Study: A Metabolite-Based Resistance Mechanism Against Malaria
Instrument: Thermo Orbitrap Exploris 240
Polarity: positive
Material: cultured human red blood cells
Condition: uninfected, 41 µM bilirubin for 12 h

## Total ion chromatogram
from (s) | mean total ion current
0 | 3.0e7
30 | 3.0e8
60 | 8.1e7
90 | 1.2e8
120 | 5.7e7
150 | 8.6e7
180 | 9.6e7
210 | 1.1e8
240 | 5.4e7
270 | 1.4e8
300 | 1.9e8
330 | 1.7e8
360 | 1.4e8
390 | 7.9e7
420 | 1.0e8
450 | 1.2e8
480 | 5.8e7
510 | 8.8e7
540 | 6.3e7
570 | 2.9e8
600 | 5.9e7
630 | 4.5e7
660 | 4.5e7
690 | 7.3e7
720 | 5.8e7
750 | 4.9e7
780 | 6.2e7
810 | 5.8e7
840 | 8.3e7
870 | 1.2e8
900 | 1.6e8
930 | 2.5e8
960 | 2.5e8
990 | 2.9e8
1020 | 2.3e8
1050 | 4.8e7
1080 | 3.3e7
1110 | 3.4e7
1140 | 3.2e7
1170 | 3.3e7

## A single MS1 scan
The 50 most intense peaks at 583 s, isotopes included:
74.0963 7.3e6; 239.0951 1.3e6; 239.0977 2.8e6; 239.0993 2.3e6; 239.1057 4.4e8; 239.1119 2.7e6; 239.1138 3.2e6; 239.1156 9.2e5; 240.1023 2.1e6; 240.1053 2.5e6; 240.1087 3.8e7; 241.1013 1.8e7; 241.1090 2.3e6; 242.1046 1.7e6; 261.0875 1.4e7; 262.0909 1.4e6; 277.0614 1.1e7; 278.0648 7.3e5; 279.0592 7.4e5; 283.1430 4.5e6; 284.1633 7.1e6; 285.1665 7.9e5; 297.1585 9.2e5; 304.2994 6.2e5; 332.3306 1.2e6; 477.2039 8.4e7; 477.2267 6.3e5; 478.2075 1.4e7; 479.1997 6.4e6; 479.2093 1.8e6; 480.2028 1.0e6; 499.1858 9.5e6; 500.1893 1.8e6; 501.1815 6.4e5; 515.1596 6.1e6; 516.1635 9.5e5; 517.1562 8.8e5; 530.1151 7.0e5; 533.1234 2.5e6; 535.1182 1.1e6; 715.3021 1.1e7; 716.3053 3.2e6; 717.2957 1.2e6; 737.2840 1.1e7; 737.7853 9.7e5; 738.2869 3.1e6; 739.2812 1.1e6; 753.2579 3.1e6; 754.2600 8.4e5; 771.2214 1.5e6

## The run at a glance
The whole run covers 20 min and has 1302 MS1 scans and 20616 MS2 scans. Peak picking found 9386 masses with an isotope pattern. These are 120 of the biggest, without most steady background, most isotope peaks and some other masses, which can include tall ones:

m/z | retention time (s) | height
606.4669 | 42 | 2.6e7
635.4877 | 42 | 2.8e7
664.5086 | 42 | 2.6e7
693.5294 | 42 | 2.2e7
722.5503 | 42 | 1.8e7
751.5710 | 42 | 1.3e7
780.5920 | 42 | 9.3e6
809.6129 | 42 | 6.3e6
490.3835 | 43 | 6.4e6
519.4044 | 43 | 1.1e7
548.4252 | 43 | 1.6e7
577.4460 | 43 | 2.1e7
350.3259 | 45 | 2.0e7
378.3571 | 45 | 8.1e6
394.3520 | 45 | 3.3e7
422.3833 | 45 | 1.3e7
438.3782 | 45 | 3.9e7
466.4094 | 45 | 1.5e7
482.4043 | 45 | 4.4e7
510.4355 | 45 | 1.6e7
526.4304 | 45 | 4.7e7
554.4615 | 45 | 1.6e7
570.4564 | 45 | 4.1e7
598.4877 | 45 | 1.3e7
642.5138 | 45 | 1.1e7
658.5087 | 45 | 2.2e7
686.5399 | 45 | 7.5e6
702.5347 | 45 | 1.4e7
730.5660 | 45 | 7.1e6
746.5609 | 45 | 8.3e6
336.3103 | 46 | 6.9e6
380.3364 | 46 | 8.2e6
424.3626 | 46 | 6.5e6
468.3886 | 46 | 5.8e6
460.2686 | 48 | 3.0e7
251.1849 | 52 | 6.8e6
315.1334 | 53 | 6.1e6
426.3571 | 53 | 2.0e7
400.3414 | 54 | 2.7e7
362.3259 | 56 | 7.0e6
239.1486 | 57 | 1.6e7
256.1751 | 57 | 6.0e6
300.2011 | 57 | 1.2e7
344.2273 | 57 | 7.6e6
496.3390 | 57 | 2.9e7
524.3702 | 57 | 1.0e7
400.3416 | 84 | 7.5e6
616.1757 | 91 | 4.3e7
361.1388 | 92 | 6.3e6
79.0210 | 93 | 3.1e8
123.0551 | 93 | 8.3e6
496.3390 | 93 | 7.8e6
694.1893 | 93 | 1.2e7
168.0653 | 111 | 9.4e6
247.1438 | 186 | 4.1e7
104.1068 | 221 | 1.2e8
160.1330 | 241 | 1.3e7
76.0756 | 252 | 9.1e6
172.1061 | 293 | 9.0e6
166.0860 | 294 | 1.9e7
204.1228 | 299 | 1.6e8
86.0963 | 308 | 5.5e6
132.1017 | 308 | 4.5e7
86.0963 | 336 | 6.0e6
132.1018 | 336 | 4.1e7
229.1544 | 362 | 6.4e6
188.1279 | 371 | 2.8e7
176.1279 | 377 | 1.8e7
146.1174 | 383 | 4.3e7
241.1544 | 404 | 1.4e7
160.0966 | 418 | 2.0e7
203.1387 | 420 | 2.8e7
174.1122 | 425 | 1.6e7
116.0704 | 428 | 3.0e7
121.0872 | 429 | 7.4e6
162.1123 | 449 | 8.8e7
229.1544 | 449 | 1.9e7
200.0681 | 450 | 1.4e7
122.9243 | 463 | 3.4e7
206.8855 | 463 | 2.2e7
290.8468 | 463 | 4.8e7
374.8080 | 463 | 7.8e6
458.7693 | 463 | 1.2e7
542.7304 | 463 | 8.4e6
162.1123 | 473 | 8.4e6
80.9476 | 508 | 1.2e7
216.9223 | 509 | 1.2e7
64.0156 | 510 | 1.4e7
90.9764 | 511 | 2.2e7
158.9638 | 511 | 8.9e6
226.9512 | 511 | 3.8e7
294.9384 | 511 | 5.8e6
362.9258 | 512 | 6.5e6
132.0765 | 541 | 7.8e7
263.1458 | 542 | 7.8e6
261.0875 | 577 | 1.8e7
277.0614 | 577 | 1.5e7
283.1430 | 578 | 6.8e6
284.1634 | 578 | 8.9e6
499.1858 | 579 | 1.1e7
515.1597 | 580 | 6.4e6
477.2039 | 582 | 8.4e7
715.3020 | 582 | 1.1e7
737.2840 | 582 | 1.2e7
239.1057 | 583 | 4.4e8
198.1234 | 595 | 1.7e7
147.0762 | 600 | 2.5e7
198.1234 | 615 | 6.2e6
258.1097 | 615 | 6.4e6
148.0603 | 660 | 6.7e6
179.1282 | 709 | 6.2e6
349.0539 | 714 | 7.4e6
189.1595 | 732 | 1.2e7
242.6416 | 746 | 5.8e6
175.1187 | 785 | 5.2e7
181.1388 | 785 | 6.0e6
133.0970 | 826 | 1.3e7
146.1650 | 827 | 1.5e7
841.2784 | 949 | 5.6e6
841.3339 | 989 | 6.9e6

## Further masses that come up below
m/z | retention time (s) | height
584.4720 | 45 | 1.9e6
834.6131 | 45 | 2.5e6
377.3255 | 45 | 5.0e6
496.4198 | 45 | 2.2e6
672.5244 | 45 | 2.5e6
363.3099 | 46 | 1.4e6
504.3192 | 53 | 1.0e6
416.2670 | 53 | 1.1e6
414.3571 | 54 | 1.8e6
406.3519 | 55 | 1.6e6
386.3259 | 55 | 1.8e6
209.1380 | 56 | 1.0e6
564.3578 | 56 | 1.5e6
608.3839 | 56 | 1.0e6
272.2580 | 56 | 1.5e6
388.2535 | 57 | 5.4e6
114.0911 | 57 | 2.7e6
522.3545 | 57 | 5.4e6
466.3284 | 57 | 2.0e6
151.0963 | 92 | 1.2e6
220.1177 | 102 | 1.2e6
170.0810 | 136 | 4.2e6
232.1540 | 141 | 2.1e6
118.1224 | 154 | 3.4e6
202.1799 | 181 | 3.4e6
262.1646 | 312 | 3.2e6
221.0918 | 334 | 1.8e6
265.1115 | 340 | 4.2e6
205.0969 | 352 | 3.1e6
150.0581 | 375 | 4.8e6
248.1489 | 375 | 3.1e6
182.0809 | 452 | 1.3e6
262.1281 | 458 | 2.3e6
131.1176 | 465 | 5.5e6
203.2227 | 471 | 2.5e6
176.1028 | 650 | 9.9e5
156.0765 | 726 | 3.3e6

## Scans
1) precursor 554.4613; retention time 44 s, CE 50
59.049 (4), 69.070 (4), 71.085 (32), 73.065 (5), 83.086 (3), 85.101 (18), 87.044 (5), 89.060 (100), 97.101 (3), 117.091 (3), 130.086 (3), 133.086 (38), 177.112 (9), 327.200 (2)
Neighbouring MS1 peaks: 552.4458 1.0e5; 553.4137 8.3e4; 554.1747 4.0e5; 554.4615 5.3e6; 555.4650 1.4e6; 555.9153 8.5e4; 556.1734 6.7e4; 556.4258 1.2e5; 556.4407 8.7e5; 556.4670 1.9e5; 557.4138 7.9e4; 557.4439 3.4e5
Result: Tentatively CCCCCCCCCCCCCCCOCCOCCOCCOCCOCCOCCOCCO or a related isomer (C29H60O8, [M+NH4]+). (p = 0.63). Class: Organooxygen compounds.
Peaks: m/z 87.044 C4H7O2+ | m/z 85.101 C6H13+ | m/z 73.065 C4H9O+ | m/z 71.085 C5H11+ | m/z 59.049 C3H7O+

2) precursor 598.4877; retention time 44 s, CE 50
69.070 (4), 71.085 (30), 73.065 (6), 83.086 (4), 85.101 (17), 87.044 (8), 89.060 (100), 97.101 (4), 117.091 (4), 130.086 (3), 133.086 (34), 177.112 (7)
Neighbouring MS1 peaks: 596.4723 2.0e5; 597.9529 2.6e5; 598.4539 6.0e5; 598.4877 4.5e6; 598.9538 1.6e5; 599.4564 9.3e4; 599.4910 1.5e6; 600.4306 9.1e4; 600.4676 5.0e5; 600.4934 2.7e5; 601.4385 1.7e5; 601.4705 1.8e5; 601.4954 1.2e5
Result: Tentatively CCCCCCCCCCCCCCCOCCOCCOCCOCCOCCOCCOCCOCCO or a related isomer (C31H64O9, [M+NH4]+). (p = 0.63). Class: Organooxygen compounds.
Peaks: m/z 87.044 C4H7O2+ | m/z 85.101 C6H13+ | m/z 73.065 C4H9O+ | m/z 71.085 C5H11+ | m/z 69.070 C5H9+

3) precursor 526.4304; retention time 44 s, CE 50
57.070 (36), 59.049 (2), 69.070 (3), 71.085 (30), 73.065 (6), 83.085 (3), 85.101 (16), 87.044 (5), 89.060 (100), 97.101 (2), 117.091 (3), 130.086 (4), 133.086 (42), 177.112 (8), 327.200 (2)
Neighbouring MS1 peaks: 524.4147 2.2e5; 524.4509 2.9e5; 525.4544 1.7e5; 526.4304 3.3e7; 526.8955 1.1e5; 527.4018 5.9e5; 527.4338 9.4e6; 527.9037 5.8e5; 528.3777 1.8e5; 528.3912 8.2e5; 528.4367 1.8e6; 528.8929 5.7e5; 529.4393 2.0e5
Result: Tentatively CCCCCCCCCCCCCOCCOCCOCCOCCOCCOCCOCCO or a related isomer (C27H56O8, [M+NH4]+). (p = 0.69).
Peaks: m/z 87.044 C4H7O2+ | m/z 85.101 C6H13+ | m/z 73.065 C4H9O+ | m/z 71.085 C5H11+ | m/z 57.070 C4H9+

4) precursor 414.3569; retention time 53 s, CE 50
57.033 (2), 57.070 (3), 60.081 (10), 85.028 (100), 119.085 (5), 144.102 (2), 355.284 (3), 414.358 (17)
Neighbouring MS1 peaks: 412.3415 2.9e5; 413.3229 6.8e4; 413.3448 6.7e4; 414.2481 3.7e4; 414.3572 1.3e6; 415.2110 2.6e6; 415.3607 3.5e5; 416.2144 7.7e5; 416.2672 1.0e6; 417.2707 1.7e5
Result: acylcarnitine; CAR 17:0; C24H47NO4; [M+H]+.
Peaks: m/z 414.358 C24H48NO4+ precursor | m/z 119.085 C9H11+ | m/z 85.028 C4H5O2+ | m/z 60.081 C3H10N+

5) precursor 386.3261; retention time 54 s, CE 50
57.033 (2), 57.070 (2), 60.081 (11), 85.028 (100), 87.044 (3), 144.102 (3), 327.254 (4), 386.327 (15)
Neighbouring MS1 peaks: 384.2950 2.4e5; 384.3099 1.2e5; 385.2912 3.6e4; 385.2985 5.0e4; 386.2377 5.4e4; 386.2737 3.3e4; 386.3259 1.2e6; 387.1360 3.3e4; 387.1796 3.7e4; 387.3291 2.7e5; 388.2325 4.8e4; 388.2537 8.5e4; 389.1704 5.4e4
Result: Lipid: CAR 15:0 (C22H43NO4, [M+H]+).
Peaks: m/z 386.327 C22H44NO4+ precursor | m/z 85.028 C4H5O2+ | m/z 60.081 C3H10N+

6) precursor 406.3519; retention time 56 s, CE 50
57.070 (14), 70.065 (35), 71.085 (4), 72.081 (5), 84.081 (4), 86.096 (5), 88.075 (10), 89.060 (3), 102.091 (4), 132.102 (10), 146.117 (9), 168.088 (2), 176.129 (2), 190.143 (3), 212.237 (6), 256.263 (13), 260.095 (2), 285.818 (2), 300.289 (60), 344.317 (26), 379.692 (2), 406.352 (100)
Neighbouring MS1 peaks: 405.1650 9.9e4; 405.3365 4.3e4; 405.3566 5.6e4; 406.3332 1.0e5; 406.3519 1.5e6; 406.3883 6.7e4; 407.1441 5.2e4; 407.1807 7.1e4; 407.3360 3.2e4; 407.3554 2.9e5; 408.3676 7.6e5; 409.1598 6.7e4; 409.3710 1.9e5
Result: Tentatively CCCCCCCCCCCCN(CCOCCO)CCOCCOCCO or a related isomer (C22H47NO5, [M+H]+). (p = 0.69). Class: Organonitrogen compounds.
Peaks: m/z 406.352 C22H48NO5+ precursor | m/z 344.317 C20H42NO3+ | m/z 300.289 C18H38NO2+ | m/z 256.263 C16H34NO+ | m/z 212.237 C14H30N+ | m/z 190.143 C9H20NO3+ | m/z 146.117 C7H16NO2+ | m/z 132.102 C6H14NO2+ | m/z 102.091 C5H12NO+ | m/z 88.075 C4H10NO+ | m/z 86.096 C5H12N+ | m/z 84.081 C5H10N+ | m/z 72.081 C4H10N+ | m/z 71.085 C5H11+ | m/z 70.065 C4H8N+ | m/z 57.070 C4H9+

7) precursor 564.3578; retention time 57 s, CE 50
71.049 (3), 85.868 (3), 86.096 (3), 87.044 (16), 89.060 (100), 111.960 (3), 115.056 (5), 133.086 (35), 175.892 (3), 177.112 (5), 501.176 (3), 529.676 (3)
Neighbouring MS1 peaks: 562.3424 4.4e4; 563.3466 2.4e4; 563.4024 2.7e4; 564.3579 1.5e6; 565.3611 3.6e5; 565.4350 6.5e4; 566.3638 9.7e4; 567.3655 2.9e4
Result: C24H50O13, seen as [M+NH4]+; assigned to dodecaethylene glycol, OCCOCCOCCOCCOCCOCCOCCOCCOCCOCCOCCOCCO. (p = 0.95). Class: Organooxygen compounds.
Peaks: m/z 177.112 C8H17O4+ from *CCOCCOCCOCCO | m/z 133.086 C6H13O3+ from *CCOCCOCCO | m/z 89.060 C4H9O2+ from *CCOCCO | m/z 87.044 C4H7O2+
Candidates for C24H50O13 [M+NH4]+, with the chance of each: 95% dodecaethylene glycol, OCCOCCOCCOCCOCCOCCOCCOCCOCCOCCOCCOCCO | 5% other

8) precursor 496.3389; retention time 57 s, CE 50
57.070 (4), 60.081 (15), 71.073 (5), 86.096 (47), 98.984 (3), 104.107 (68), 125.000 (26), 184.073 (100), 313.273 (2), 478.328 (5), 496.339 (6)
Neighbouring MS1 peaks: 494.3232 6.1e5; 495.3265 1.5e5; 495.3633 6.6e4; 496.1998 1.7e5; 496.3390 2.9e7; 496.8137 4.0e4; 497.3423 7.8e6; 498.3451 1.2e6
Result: lysophosphatidylcholine; LPC 16:0; C24H50NO7P; [M+H]+.
Peaks: m/z 496.339 C24H51NO7P+ precursor | m/z 478.328 C24H49NO6P+ | m/z 184.073 C5H15NO4P+ | m/z 125.000 C2H6O4P+ | m/z 104.107 C5H14NO+ | m/z 86.096 C5H12N+ | m/z 60.081 C3H10N+

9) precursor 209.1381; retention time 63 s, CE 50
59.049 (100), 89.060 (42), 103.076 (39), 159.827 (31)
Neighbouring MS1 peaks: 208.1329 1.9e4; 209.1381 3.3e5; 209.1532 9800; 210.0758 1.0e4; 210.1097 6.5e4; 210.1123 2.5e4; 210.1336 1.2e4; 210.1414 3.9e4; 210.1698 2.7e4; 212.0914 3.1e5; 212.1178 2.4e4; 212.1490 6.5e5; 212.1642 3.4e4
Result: Likely COCCOCCOCCOCCO (C9H20O5, [M+H]+). (p = 0.79).
Peaks: m/z 103.076 C5H11O2+ from *CCOCCOC | m/z 89.060 C4H9O2+ | m/z 59.049 C3H7O+
Candidates for C9H20O5 [M+H]+, with the chance of each: 79% COCCOCCOCCOCCO | 21% other

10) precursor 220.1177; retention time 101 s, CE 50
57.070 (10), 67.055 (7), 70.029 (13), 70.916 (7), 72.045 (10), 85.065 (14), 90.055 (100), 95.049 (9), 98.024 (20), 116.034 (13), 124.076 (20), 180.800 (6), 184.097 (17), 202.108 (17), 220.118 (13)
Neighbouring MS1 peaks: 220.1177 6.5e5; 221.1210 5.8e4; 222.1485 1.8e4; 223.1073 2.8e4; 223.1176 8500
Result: [M+H]+, C9H17NO5, C(CC(=O)O)NC(=O)C(O)C(C)(C)CO, pantothenic acid [level 2].
Peaks: m/z 220.118 C9H18NO5+ precursor | m/z 202.108 C9H16NO4+ | m/z 184.097 C9H14NO3+ | m/z 124.076 C7H10NO+ | m/z 116.034 C4H6NO3+ from *C(=O)NCCC(=O)O | m/z 98.024 C4H4NO2+ | m/z 95.049 C6H7O+ | m/z 90.055 C3H8NO2+ | m/z 85.065 C5H9O+ | m/z 72.045 C3H6NO+

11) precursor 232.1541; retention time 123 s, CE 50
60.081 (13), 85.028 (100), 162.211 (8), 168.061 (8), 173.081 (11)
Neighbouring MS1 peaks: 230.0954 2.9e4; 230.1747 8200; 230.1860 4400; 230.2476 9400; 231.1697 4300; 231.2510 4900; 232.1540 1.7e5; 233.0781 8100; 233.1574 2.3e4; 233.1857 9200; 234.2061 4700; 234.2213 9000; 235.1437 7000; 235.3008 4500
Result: Level 3: CAR 4:0 | C11H21NO4 | [M+H]+.
Peaks: m/z 173.081 C8H13O4+ | m/z 85.028 C4H5O2+ | m/z 60.081 C3H10N+

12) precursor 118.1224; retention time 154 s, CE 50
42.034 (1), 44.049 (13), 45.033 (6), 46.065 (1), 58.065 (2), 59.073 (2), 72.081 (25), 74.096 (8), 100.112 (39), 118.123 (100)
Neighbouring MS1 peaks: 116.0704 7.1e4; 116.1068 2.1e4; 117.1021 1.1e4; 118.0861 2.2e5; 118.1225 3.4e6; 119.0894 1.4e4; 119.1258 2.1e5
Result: Level 2: N,N-Diethylethanolamine | C6H15NO | [M+H]+ | CCN(CC)CCO.
Peaks: m/z 118.123 C6H16NO+ precursor | m/z 100.112 C6H14N+ | m/z 74.096 C4H12N+ | m/z 72.081 C4H10N+ | m/z 45.033 C2H5O+ | m/z 44.049 C2H6N+

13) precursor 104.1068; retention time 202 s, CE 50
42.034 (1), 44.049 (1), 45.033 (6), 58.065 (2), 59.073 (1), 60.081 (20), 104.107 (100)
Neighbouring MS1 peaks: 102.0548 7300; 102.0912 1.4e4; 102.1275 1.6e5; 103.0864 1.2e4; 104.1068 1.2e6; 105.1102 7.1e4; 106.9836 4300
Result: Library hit: Choline; C5H14NO; [M]+; [N+](C)(C)(C)CCO.
Peaks: m/z 104.107 C5H14NO+ precursor | m/z 60.081 C3H10N+ protonated trimethylamine | m/z 58.065 C3H8N+ dimethyliminium | m/z 45.033 C2H5O+ | m/z 44.049 C2H6N+

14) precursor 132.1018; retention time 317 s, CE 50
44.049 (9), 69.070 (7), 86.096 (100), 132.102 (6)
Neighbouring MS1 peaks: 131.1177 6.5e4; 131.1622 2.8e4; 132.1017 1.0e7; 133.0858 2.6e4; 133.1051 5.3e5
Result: Formula C6H13NO2, ion [M+H]+. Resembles Leucine (CC(C)CC(N)C(=O)O) but not peak for peak; possibly an isomer. The isomer Norleucine (CCCCC(N)C(=O)O) fits about as well.
Peaks: m/z 132.102 C6H14NO2+ precursor | m/z 86.096 C5H12N+ | m/z 69.070 C5H9+ | m/z 44.049 C2H6N+

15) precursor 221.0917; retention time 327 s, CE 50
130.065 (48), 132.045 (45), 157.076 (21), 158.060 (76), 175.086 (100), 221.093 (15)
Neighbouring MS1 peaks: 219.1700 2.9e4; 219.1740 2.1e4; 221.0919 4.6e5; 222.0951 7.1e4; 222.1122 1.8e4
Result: [M+H]+ of C11H12N2O3; best candidate, uncertain: Oxindolylalanine, NC(CC1C(=O)Nc2ccccc21)C(=O)O. (p = 0.64). Class: Indoles and derivatives.
Peaks: m/z 221.093 C11H13N2O3+ precursor | m/z 175.086 C10H11N2O+ | m/z 158.060 C10H8NO+ | m/z 157.076 C10H9N2+ | m/z 132.045 C8H6NO+ | m/z 130.065 C9H8N+
Candidates for C11H12N2O3 [M+H]+, with the chance of each: 64% Oxindolylalanine, NC(CC1C(=O)Nc2ccccc21)C(=O)O | 4% O=C(O)C1CC2c3ccccc3NOC2N1 | 4% 2-(3-amino-2-oxo-3,4-dihydro-1H-quinolin-4-yl)acetic acid, NC1C(=O)Nc2ccccc2C1CC(=O)O | 3% O=C(O)C1CC2(O)c3ccccc3NC2N1 | 25% other

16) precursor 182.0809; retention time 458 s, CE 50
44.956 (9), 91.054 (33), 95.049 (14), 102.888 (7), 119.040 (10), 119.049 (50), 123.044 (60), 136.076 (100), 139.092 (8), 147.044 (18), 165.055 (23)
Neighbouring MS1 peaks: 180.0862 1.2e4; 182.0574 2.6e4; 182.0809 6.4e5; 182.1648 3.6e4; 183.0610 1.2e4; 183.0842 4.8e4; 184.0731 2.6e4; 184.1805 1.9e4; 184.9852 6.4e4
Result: Putatively Tyrosine (C9H11NO3, [M+H]+): c1cc(O)ccc1CC(N)C(=O)O.
Peaks: m/z 165.055 C9H9O3+ | m/z 147.044 C9H7O2+ | m/z 136.076 C8H10NO+ | m/z 123.044 C7H7O2+ | m/z 119.049 C8H7O+ | m/z 95.049 C6H7O+ | m/z 91.054 C7H7+

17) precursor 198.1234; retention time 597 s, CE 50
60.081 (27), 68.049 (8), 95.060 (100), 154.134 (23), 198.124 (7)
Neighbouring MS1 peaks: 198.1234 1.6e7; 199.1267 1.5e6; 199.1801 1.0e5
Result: Likely Hercynine, C[N+](C)(C)C(Cc1cnc[nH]1)C(=O)[O-] (C9H15N3O2, [M+H]+). (p = 0.71).
Peaks: m/z 198.124 C9H16N3O2+ precursor | m/z 154.134 C8H16N3+ | m/z 95.060 C5H7N2+ | m/z 68.049 C4H6N+ | m/z 60.081 C3H10N+ protonated trimethylamine
Candidates for C9H15N3O2 [M+H]+, with the chance of each: 71% Hercynine, C[N+](C)(C)C(Cc1cnc[nH]1)C(=O)[O-] | 29% other

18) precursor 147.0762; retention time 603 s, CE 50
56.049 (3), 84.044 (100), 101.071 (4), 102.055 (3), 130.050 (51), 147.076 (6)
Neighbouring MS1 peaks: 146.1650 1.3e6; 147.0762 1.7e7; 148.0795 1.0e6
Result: [M+H]+, C5H10N2O3, N=C(O)CCC(N)C(=O)O, Glutamine [level 2].
Peaks: m/z 147.076 C5H11N2O3+ precursor | m/z 130.050 C5H8NO3+ | m/z 102.055 C4H8NO2+ | m/z 101.071 C4H9N2O+ | m/z 84.044 C4H6NO+ | m/z 56.049 C3H6N+

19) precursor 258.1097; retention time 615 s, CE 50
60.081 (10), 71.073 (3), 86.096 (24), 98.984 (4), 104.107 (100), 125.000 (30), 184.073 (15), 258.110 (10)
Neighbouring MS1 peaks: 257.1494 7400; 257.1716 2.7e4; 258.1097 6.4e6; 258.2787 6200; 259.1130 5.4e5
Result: C8H20NO6P, seen as [M+H]+. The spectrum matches Glycero-3-phosphocholine, C[N+](C)(C)CCOP(=O)([O-])OCC(O)CO (MSI level 2).
Peaks: m/z 258.110 C8H21NO6P+ precursor | m/z 184.073 C5H15NO4P+ | m/z 125.000 C2H6O4P+ | m/z 104.107 C5H14NO+ | m/z 98.984 H4O4P+ | m/z 86.096 C5H12N+ | m/z 60.081 C3H10N+

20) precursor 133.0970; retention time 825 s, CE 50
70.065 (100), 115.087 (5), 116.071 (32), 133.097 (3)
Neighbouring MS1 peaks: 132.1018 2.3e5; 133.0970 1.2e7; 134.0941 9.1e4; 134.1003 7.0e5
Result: Likely Ornithine, NCCCC(N)C(=O)O (C5H12N2O2, [M+H]+). (p = 0.83). Class: Carboxylic acids and derivatives.
Peaks: m/z 133.097 C5H13N2O2+ precursor | m/z 116.071 C5H10NO2+ | m/z 115.087 C5H11N2O+ | m/z 70.065 C4H8N+
Candidates for C5H12N2O2 [M+H]+, with the chance of each: 83% Ornithine, NCCCC(N)C(=O)O | 17% other

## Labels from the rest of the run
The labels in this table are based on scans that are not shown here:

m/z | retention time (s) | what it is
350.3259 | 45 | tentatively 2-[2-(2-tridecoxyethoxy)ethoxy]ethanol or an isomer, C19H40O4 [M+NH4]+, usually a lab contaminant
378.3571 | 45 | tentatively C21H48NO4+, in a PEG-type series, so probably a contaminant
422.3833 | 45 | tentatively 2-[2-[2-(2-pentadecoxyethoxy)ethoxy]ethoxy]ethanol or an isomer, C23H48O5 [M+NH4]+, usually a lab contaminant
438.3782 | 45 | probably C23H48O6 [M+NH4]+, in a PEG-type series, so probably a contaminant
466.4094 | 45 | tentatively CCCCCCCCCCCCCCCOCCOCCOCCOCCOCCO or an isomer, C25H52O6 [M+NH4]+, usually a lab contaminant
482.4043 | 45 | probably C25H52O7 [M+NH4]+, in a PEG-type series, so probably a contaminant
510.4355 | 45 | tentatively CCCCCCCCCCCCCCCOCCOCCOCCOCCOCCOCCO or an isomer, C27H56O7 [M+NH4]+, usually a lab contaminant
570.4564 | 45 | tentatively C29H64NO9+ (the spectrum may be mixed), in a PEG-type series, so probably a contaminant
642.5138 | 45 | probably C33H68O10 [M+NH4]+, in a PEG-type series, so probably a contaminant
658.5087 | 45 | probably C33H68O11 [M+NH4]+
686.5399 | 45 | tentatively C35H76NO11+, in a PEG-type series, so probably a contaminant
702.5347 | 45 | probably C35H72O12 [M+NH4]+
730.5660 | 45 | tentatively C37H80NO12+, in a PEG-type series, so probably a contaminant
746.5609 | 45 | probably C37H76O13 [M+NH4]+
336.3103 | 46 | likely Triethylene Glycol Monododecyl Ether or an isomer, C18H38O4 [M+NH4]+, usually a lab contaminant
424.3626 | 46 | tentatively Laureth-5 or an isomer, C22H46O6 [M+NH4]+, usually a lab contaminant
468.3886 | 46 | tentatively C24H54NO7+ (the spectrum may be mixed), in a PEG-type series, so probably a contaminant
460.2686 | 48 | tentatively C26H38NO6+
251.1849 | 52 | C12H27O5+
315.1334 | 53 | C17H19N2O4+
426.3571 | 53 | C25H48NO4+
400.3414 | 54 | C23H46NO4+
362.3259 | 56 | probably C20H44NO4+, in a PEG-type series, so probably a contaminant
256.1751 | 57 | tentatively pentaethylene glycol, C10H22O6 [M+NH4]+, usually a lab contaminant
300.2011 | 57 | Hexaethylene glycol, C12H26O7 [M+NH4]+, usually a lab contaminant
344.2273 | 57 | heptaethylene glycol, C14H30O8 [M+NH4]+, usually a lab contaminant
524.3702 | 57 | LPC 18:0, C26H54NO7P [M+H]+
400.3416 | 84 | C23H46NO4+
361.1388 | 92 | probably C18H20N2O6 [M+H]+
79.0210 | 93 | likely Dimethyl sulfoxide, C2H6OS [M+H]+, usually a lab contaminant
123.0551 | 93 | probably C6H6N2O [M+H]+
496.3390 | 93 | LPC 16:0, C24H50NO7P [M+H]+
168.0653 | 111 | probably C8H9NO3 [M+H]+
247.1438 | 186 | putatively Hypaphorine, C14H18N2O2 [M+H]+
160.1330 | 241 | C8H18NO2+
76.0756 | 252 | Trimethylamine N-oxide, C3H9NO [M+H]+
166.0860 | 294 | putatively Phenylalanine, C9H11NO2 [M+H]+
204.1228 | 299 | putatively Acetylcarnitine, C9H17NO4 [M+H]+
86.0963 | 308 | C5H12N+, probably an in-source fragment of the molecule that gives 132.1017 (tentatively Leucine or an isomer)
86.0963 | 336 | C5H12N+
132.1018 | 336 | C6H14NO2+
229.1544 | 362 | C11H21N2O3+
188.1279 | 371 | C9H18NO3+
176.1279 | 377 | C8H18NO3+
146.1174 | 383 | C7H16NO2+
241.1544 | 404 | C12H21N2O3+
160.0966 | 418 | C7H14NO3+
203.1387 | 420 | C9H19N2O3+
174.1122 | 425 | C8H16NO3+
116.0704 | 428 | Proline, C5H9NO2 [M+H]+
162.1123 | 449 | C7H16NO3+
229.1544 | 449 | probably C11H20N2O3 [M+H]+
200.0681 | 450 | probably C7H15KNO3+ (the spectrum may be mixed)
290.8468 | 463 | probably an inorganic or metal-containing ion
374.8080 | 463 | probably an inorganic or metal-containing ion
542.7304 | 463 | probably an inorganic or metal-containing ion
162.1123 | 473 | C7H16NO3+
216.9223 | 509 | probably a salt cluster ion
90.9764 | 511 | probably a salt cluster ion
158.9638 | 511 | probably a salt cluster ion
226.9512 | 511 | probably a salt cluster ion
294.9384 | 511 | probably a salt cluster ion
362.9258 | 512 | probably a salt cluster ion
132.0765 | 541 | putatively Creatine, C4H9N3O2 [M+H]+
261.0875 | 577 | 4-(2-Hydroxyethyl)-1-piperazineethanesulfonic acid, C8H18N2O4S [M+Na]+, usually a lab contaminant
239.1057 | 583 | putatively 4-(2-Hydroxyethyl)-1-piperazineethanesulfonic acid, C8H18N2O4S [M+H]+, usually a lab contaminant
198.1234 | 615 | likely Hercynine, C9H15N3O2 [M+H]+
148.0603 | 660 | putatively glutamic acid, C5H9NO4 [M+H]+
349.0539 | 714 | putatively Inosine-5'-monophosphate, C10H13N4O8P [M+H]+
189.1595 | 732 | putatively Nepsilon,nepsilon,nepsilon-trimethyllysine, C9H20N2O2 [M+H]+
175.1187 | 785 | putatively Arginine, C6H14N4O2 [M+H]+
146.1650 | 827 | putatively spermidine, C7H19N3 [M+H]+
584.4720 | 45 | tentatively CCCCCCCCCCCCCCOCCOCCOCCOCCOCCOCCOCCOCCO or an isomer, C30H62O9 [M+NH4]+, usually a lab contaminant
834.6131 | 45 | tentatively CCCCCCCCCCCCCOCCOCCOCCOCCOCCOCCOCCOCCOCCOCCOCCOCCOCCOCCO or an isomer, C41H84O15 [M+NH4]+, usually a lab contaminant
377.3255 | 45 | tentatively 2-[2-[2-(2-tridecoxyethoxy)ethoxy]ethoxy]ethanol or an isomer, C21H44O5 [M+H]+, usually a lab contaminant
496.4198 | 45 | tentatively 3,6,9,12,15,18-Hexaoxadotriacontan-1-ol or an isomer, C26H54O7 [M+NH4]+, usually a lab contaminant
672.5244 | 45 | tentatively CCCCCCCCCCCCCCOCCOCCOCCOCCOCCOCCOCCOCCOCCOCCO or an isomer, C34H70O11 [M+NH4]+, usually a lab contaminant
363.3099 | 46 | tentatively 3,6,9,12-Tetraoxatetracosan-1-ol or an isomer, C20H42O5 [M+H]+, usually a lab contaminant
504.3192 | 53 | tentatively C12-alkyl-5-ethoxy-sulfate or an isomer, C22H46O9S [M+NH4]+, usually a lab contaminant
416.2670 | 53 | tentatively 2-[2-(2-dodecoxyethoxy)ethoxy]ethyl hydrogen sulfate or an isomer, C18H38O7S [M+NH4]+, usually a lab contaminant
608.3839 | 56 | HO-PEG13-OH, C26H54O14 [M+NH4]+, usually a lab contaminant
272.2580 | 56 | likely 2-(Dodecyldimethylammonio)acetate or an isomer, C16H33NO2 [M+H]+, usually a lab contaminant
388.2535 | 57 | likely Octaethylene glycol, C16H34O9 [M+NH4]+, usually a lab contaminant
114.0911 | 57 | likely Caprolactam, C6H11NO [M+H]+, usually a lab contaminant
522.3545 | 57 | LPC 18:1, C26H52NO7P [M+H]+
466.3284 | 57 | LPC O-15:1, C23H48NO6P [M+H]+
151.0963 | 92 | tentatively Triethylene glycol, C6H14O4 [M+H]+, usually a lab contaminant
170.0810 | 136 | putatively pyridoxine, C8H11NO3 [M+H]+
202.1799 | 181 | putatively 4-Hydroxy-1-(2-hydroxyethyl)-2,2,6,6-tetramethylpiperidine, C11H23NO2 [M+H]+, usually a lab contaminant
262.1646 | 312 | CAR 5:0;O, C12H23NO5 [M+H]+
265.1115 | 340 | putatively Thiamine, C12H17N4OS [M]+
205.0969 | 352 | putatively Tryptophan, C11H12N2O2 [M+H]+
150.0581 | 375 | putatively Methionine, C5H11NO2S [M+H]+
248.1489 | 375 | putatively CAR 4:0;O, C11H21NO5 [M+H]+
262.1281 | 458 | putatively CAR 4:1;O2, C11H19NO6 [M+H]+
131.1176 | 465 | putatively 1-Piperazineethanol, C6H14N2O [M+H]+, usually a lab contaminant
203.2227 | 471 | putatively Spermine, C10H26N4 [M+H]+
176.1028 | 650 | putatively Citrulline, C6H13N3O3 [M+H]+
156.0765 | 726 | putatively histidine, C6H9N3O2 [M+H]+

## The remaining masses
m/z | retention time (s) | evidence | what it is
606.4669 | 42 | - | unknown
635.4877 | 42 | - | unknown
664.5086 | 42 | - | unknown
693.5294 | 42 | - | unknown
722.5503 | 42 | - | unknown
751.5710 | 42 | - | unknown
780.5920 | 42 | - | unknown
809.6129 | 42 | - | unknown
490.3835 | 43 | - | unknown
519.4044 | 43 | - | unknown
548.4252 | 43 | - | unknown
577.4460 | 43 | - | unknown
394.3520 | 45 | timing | probably [M+NH4]+ of the molecule that gives 377.3255 (C21H44O5), usually a lab contaminant
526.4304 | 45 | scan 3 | tentatively CCCCCCCCCCCCCOCCOCCOCCOCCOCCOCCOCCO or an isomer, C27H56O8 [M+NH4]+, usually a lab contaminant
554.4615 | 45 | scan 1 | tentatively CCCCCCCCCCCCCCCOCCOCCOCCOCCOCCOCCOCCO or an isomer, C29H60O8 [M+NH4]+, usually a lab contaminant
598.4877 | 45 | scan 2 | tentatively CCCCCCCCCCCCCCCOCCOCCOCCOCCOCCOCCOCCOCCO or an isomer, C31H64O9 [M+NH4]+, usually a lab contaminant
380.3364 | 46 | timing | probably [M+NH4]+ of the molecule that gives 363.3099 (tentatively 3,6,9,12-Tetraoxatetracosan-1-ol or an isomer), usually a lab contaminant
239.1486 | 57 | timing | probably [M+H]+ of the molecule that gives 256.1751 (tentatively pentaethylene glycol), usually a lab contaminant
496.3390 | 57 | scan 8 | LPC 16:0, C24H50NO7P [M+H]+
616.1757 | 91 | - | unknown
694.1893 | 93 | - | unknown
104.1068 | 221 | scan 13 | putatively Choline, C5H14NO [M]+
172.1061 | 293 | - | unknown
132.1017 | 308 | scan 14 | tentatively Leucine or an isomer, C6H13NO2 [M+H]+
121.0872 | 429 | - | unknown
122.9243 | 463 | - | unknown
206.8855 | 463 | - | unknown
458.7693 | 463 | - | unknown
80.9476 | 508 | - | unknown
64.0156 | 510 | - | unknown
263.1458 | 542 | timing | probably [2M+H]+ of the molecule that gives 132.0765 (putatively Creatine)
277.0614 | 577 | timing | probably [M+K]+ of the molecule that gives 261.0875 (C8H18N2O4S), usually a lab contaminant
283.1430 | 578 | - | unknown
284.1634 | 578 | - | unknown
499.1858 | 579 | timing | probably [2M+Na]+ of the molecule that gives 261.0875 (C8H18N2O4S), usually a lab contaminant
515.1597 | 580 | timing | probably [2M+K]+ of the molecule that gives 261.0875 (C8H18N2O4S), usually a lab contaminant
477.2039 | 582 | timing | probably [2M+H]+ of the molecule that gives 239.1057 (C8H18N2O4S), usually a lab contaminant
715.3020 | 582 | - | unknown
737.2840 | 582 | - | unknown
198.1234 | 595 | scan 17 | likely Hercynine, C9H15N3O2 [M+H]+
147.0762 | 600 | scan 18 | putatively Glutamine, C5H10N2O3 [M+H]+
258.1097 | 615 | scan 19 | putatively Glycero-3-phosphocholine, C8H20NO6P [M+H]+
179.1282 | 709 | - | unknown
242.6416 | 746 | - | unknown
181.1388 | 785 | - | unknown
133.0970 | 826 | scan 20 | likely Ornithine, C5H12N2O2 [M+H]+
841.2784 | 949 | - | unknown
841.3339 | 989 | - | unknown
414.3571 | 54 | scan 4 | CAR 17:0, C24H47NO4 [M+H]+
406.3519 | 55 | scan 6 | tentatively CCCCCCCCCCCCN(CCOCCO)CCOCCOCCO or an isomer, C22H47NO5 [M+H]+, usually a lab contaminant
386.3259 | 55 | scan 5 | CAR 15:0, C22H43NO4 [M+H]+
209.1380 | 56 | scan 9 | likely COCCOCCOCCOCCO, C9H20O5 [M+H]+, usually a lab contaminant
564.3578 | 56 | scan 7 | dodecaethylene glycol, C24H50O13 [M+NH4]+, usually a lab contaminant
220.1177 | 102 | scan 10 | putatively pantothenic acid, C9H17NO5 [M+H]+
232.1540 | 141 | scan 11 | CAR 4:0, C11H21NO4 [M+H]+
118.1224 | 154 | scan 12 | putatively N,N-Diethylethanolamine, C6H15NO [M+H]+, usually a lab contaminant
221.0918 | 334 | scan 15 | tentatively Oxindolylalanine, C11H12N2O3 [M+H]+
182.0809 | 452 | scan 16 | putatively Tyrosine, C9H11NO3 [M+H]+

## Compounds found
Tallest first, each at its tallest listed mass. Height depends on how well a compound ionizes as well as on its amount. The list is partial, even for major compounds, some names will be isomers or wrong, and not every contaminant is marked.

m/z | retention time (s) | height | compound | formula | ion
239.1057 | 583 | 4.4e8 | putatively 4-(2-Hydroxyethyl)-1-piperazineethanesulfonic acid, usually a lab contaminant | C8H18N2O4S | [M+H]+
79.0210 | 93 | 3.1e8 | likely Dimethyl sulfoxide, usually a lab contaminant | C2H6OS | [M+H]+
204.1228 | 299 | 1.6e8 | putatively Acetylcarnitine | C9H17NO4 | [M+H]+
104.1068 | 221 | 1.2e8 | putatively Choline | C5H14NO | [M]+
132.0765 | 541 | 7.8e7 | putatively Creatine | C4H9N3O2 | [M+H]+
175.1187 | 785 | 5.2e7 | putatively Arginine | C6H14N4O2 | [M+H]+
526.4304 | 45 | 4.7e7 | tentatively CCCCCCCCCCCCCOCCOCCOCCOCCOCCOCCOCCO or an isomer, usually a lab contaminant | C27H56O8 | [M+NH4]+
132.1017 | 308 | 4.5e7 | tentatively Leucine or an isomer | C6H13NO2 | [M+H]+
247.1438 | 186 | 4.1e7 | putatively Hypaphorine | C14H18N2O2 | [M+H]+
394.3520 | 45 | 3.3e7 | tentatively 2-[2-[2-(2-tridecoxyethoxy)ethoxy]ethoxy]ethanol or an isomer, usually a lab contaminant | C21H44O5 | probably [M+NH4]+
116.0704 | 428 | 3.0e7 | Proline | C5H9NO2 | [M+H]+
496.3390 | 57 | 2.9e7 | LPC 16:0 | C24H50NO7P | [M+H]+
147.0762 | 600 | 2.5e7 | putatively Glutamine | C5H10N2O3 | [M+H]+
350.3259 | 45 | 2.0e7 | tentatively 2-[2-(2-tridecoxyethoxy)ethoxy]ethanol or an isomer, usually a lab contaminant | C19H40O4 | [M+NH4]+
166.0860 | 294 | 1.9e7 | putatively Phenylalanine | C9H11NO2 | [M+H]+
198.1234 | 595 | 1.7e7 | likely Hercynine | C9H15N3O2 | [M+H]+
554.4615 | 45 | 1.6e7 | tentatively CCCCCCCCCCCCCCCOCCOCCOCCOCCOCCOCCOCCO or an isomer, usually a lab contaminant | C29H60O8 | [M+NH4]+
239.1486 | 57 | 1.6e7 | tentatively pentaethylene glycol, usually a lab contaminant | C10H22O6 | probably [M+H]+
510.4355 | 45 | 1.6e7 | tentatively CCCCCCCCCCCCCCCOCCOCCOCCOCCOCCOCCO or an isomer, usually a lab contaminant | C27H56O7 | [M+NH4]+
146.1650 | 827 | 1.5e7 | putatively spermidine | C7H19N3 | [M+H]+
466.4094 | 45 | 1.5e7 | tentatively CCCCCCCCCCCCCCCOCCOCCOCCOCCOCCO or an isomer, usually a lab contaminant | C25H52O6 | [M+NH4]+
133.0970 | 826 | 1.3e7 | likely Ornithine | C5H12N2O2 | [M+H]+
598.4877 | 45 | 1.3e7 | tentatively CCCCCCCCCCCCCCCOCCOCCOCCOCCOCCOCCOCCOCCO or an isomer, usually a lab contaminant | C31H64O9 | [M+NH4]+
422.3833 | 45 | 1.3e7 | tentatively 2-[2-[2-(2-pentadecoxyethoxy)ethoxy]ethoxy]ethanol or an isomer, usually a lab contaminant | C23H48O5 | [M+NH4]+
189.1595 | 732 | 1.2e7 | putatively Nepsilon,nepsilon,nepsilon-trimethyllysine | C9H20N2O2 | [M+H]+
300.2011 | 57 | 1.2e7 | Hexaethylene glycol, usually a lab contaminant | C12H26O7 | [M+NH4]+
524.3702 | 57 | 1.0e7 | LPC 18:0 | C26H54NO7P | [M+H]+
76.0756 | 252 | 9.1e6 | Trimethylamine N-oxide | C3H9NO | [M+H]+
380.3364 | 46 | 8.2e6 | tentatively 3,6,9,12-Tetraoxatetracosan-1-ol or an isomer, usually a lab contaminant | C20H42O5 | probably [M+NH4]+
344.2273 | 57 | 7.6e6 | heptaethylene glycol, usually a lab contaminant | C14H30O8 | [M+NH4]+
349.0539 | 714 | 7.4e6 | putatively Inosine-5'-monophosphate | C10H13N4O8P | [M+H]+
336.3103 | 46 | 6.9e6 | likely Triethylene Glycol Monododecyl Ether or an isomer, usually a lab contaminant | C18H38O4 | [M+NH4]+
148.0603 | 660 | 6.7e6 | putatively glutamic acid | C5H9NO4 | [M+H]+
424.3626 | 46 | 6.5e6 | tentatively Laureth-5 or an isomer, usually a lab contaminant | C22H46O6 | [M+NH4]+
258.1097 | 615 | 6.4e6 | putatively Glycero-3-phosphocholine | C8H20NO6P | [M+H]+
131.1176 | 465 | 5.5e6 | putatively 1-Piperazineethanol, usually a lab contaminant | C6H14N2O | [M+H]+
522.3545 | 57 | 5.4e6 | LPC 18:1 | C26H52NO7P | [M+H]+
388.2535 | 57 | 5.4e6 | likely Octaethylene glycol, usually a lab contaminant | C16H34O9 | [M+NH4]+
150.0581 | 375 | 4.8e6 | putatively Methionine | C5H11NO2S | [M+H]+
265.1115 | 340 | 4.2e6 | putatively Thiamine | C12H17N4OS | [M]+
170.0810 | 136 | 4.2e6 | putatively pyridoxine | C8H11NO3 | [M+H]+
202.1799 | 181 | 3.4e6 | putatively 4-Hydroxy-1-(2-hydroxyethyl)-2,2,6,6-tetramethylpiperidine, usually a lab contaminant | C11H23NO2 | [M+H]+
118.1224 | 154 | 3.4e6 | putatively N,N-Diethylethanolamine, usually a lab contaminant | C6H15NO | [M+H]+
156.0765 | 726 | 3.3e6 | putatively histidine | C6H9N3O2 | [M+H]+
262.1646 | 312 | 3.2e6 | CAR 5:0;O | C12H23NO5 | [M+H]+
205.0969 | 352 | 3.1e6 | putatively Tryptophan | C11H12N2O2 | [M+H]+
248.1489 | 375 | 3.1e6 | putatively CAR 4:0;O | C11H21NO5 | [M+H]+
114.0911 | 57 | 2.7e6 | likely Caprolactam, usually a lab contaminant | C6H11NO | [M+H]+
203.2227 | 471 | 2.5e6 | putatively Spermine | C10H26N4 | [M+H]+
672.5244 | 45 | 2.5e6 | tentatively CCCCCCCCCCCCCCOCCOCCOCCOCCOCCOCCOCCOCCOCCOCCO or an isomer, usually a lab contaminant | C34H70O11 | [M+NH4]+
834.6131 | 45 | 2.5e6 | tentatively CCCCCCCCCCCCCOCCOCCOCCOCCOCCOCCOCCOCCOCCOCCOCCOCCOCCOCCO or an isomer, usually a lab contaminant | C41H84O15 | [M+NH4]+
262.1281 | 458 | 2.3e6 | putatively CAR 4:1;O2 | C11H19NO6 | [M+H]+
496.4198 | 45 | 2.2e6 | tentatively 3,6,9,12,15,18-Hexaoxadotriacontan-1-ol or an isomer, usually a lab contaminant | C26H54O7 | [M+NH4]+
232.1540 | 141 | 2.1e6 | CAR 4:0 | C11H21NO4 | [M+H]+
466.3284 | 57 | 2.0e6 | LPC O-15:1 | C23H48NO6P | [M+H]+
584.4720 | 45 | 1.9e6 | tentatively CCCCCCCCCCCCCCOCCOCCOCCOCCOCCOCCOCCOCCO or an isomer, usually a lab contaminant | C30H62O9 | [M+NH4]+
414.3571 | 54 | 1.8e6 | CAR 17:0 | C24H47NO4 | [M+H]+
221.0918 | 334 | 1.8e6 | tentatively Oxindolylalanine | C11H12N2O3 | [M+H]+
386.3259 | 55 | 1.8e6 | CAR 15:0 | C22H43NO4 | [M+H]+
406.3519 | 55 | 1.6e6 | tentatively CCCCCCCCCCCCN(CCOCCO)CCOCCOCCO or an isomer, usually a lab contaminant | C22H47NO5 | [M+H]+
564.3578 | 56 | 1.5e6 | dodecaethylene glycol, usually a lab contaminant | C24H50O13 | [M+NH4]+
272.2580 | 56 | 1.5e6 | likely 2-(Dodecyldimethylammonio)acetate or an isomer, usually a lab contaminant | C16H33NO2 | [M+H]+
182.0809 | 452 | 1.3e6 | putatively Tyrosine | C9H11NO3 | [M+H]+
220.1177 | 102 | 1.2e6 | putatively pantothenic acid | C9H17NO5 | [M+H]+
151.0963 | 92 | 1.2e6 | tentatively Triethylene glycol, usually a lab contaminant | C6H14O4 | [M+H]+
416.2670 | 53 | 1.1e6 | tentatively 2-[2-(2-dodecoxyethoxy)ethoxy]ethyl hydrogen sulfate or an isomer, usually a lab contaminant | C18H38O7S | [M+NH4]+
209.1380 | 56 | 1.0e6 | likely COCCOCCOCCOCCO, usually a lab contaminant | C9H20O5 | [M+H]+
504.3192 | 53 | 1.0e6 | tentatively C12-alkyl-5-ethoxy-sulfate or an isomer, usually a lab contaminant | C22H46O9S | [M+NH4]+
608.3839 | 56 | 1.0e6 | HO-PEG13-OH, usually a lab contaminant | C26H54O14 | [M+NH4]+
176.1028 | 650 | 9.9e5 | putatively Citrulline | C6H13N3O3 | [M+H]+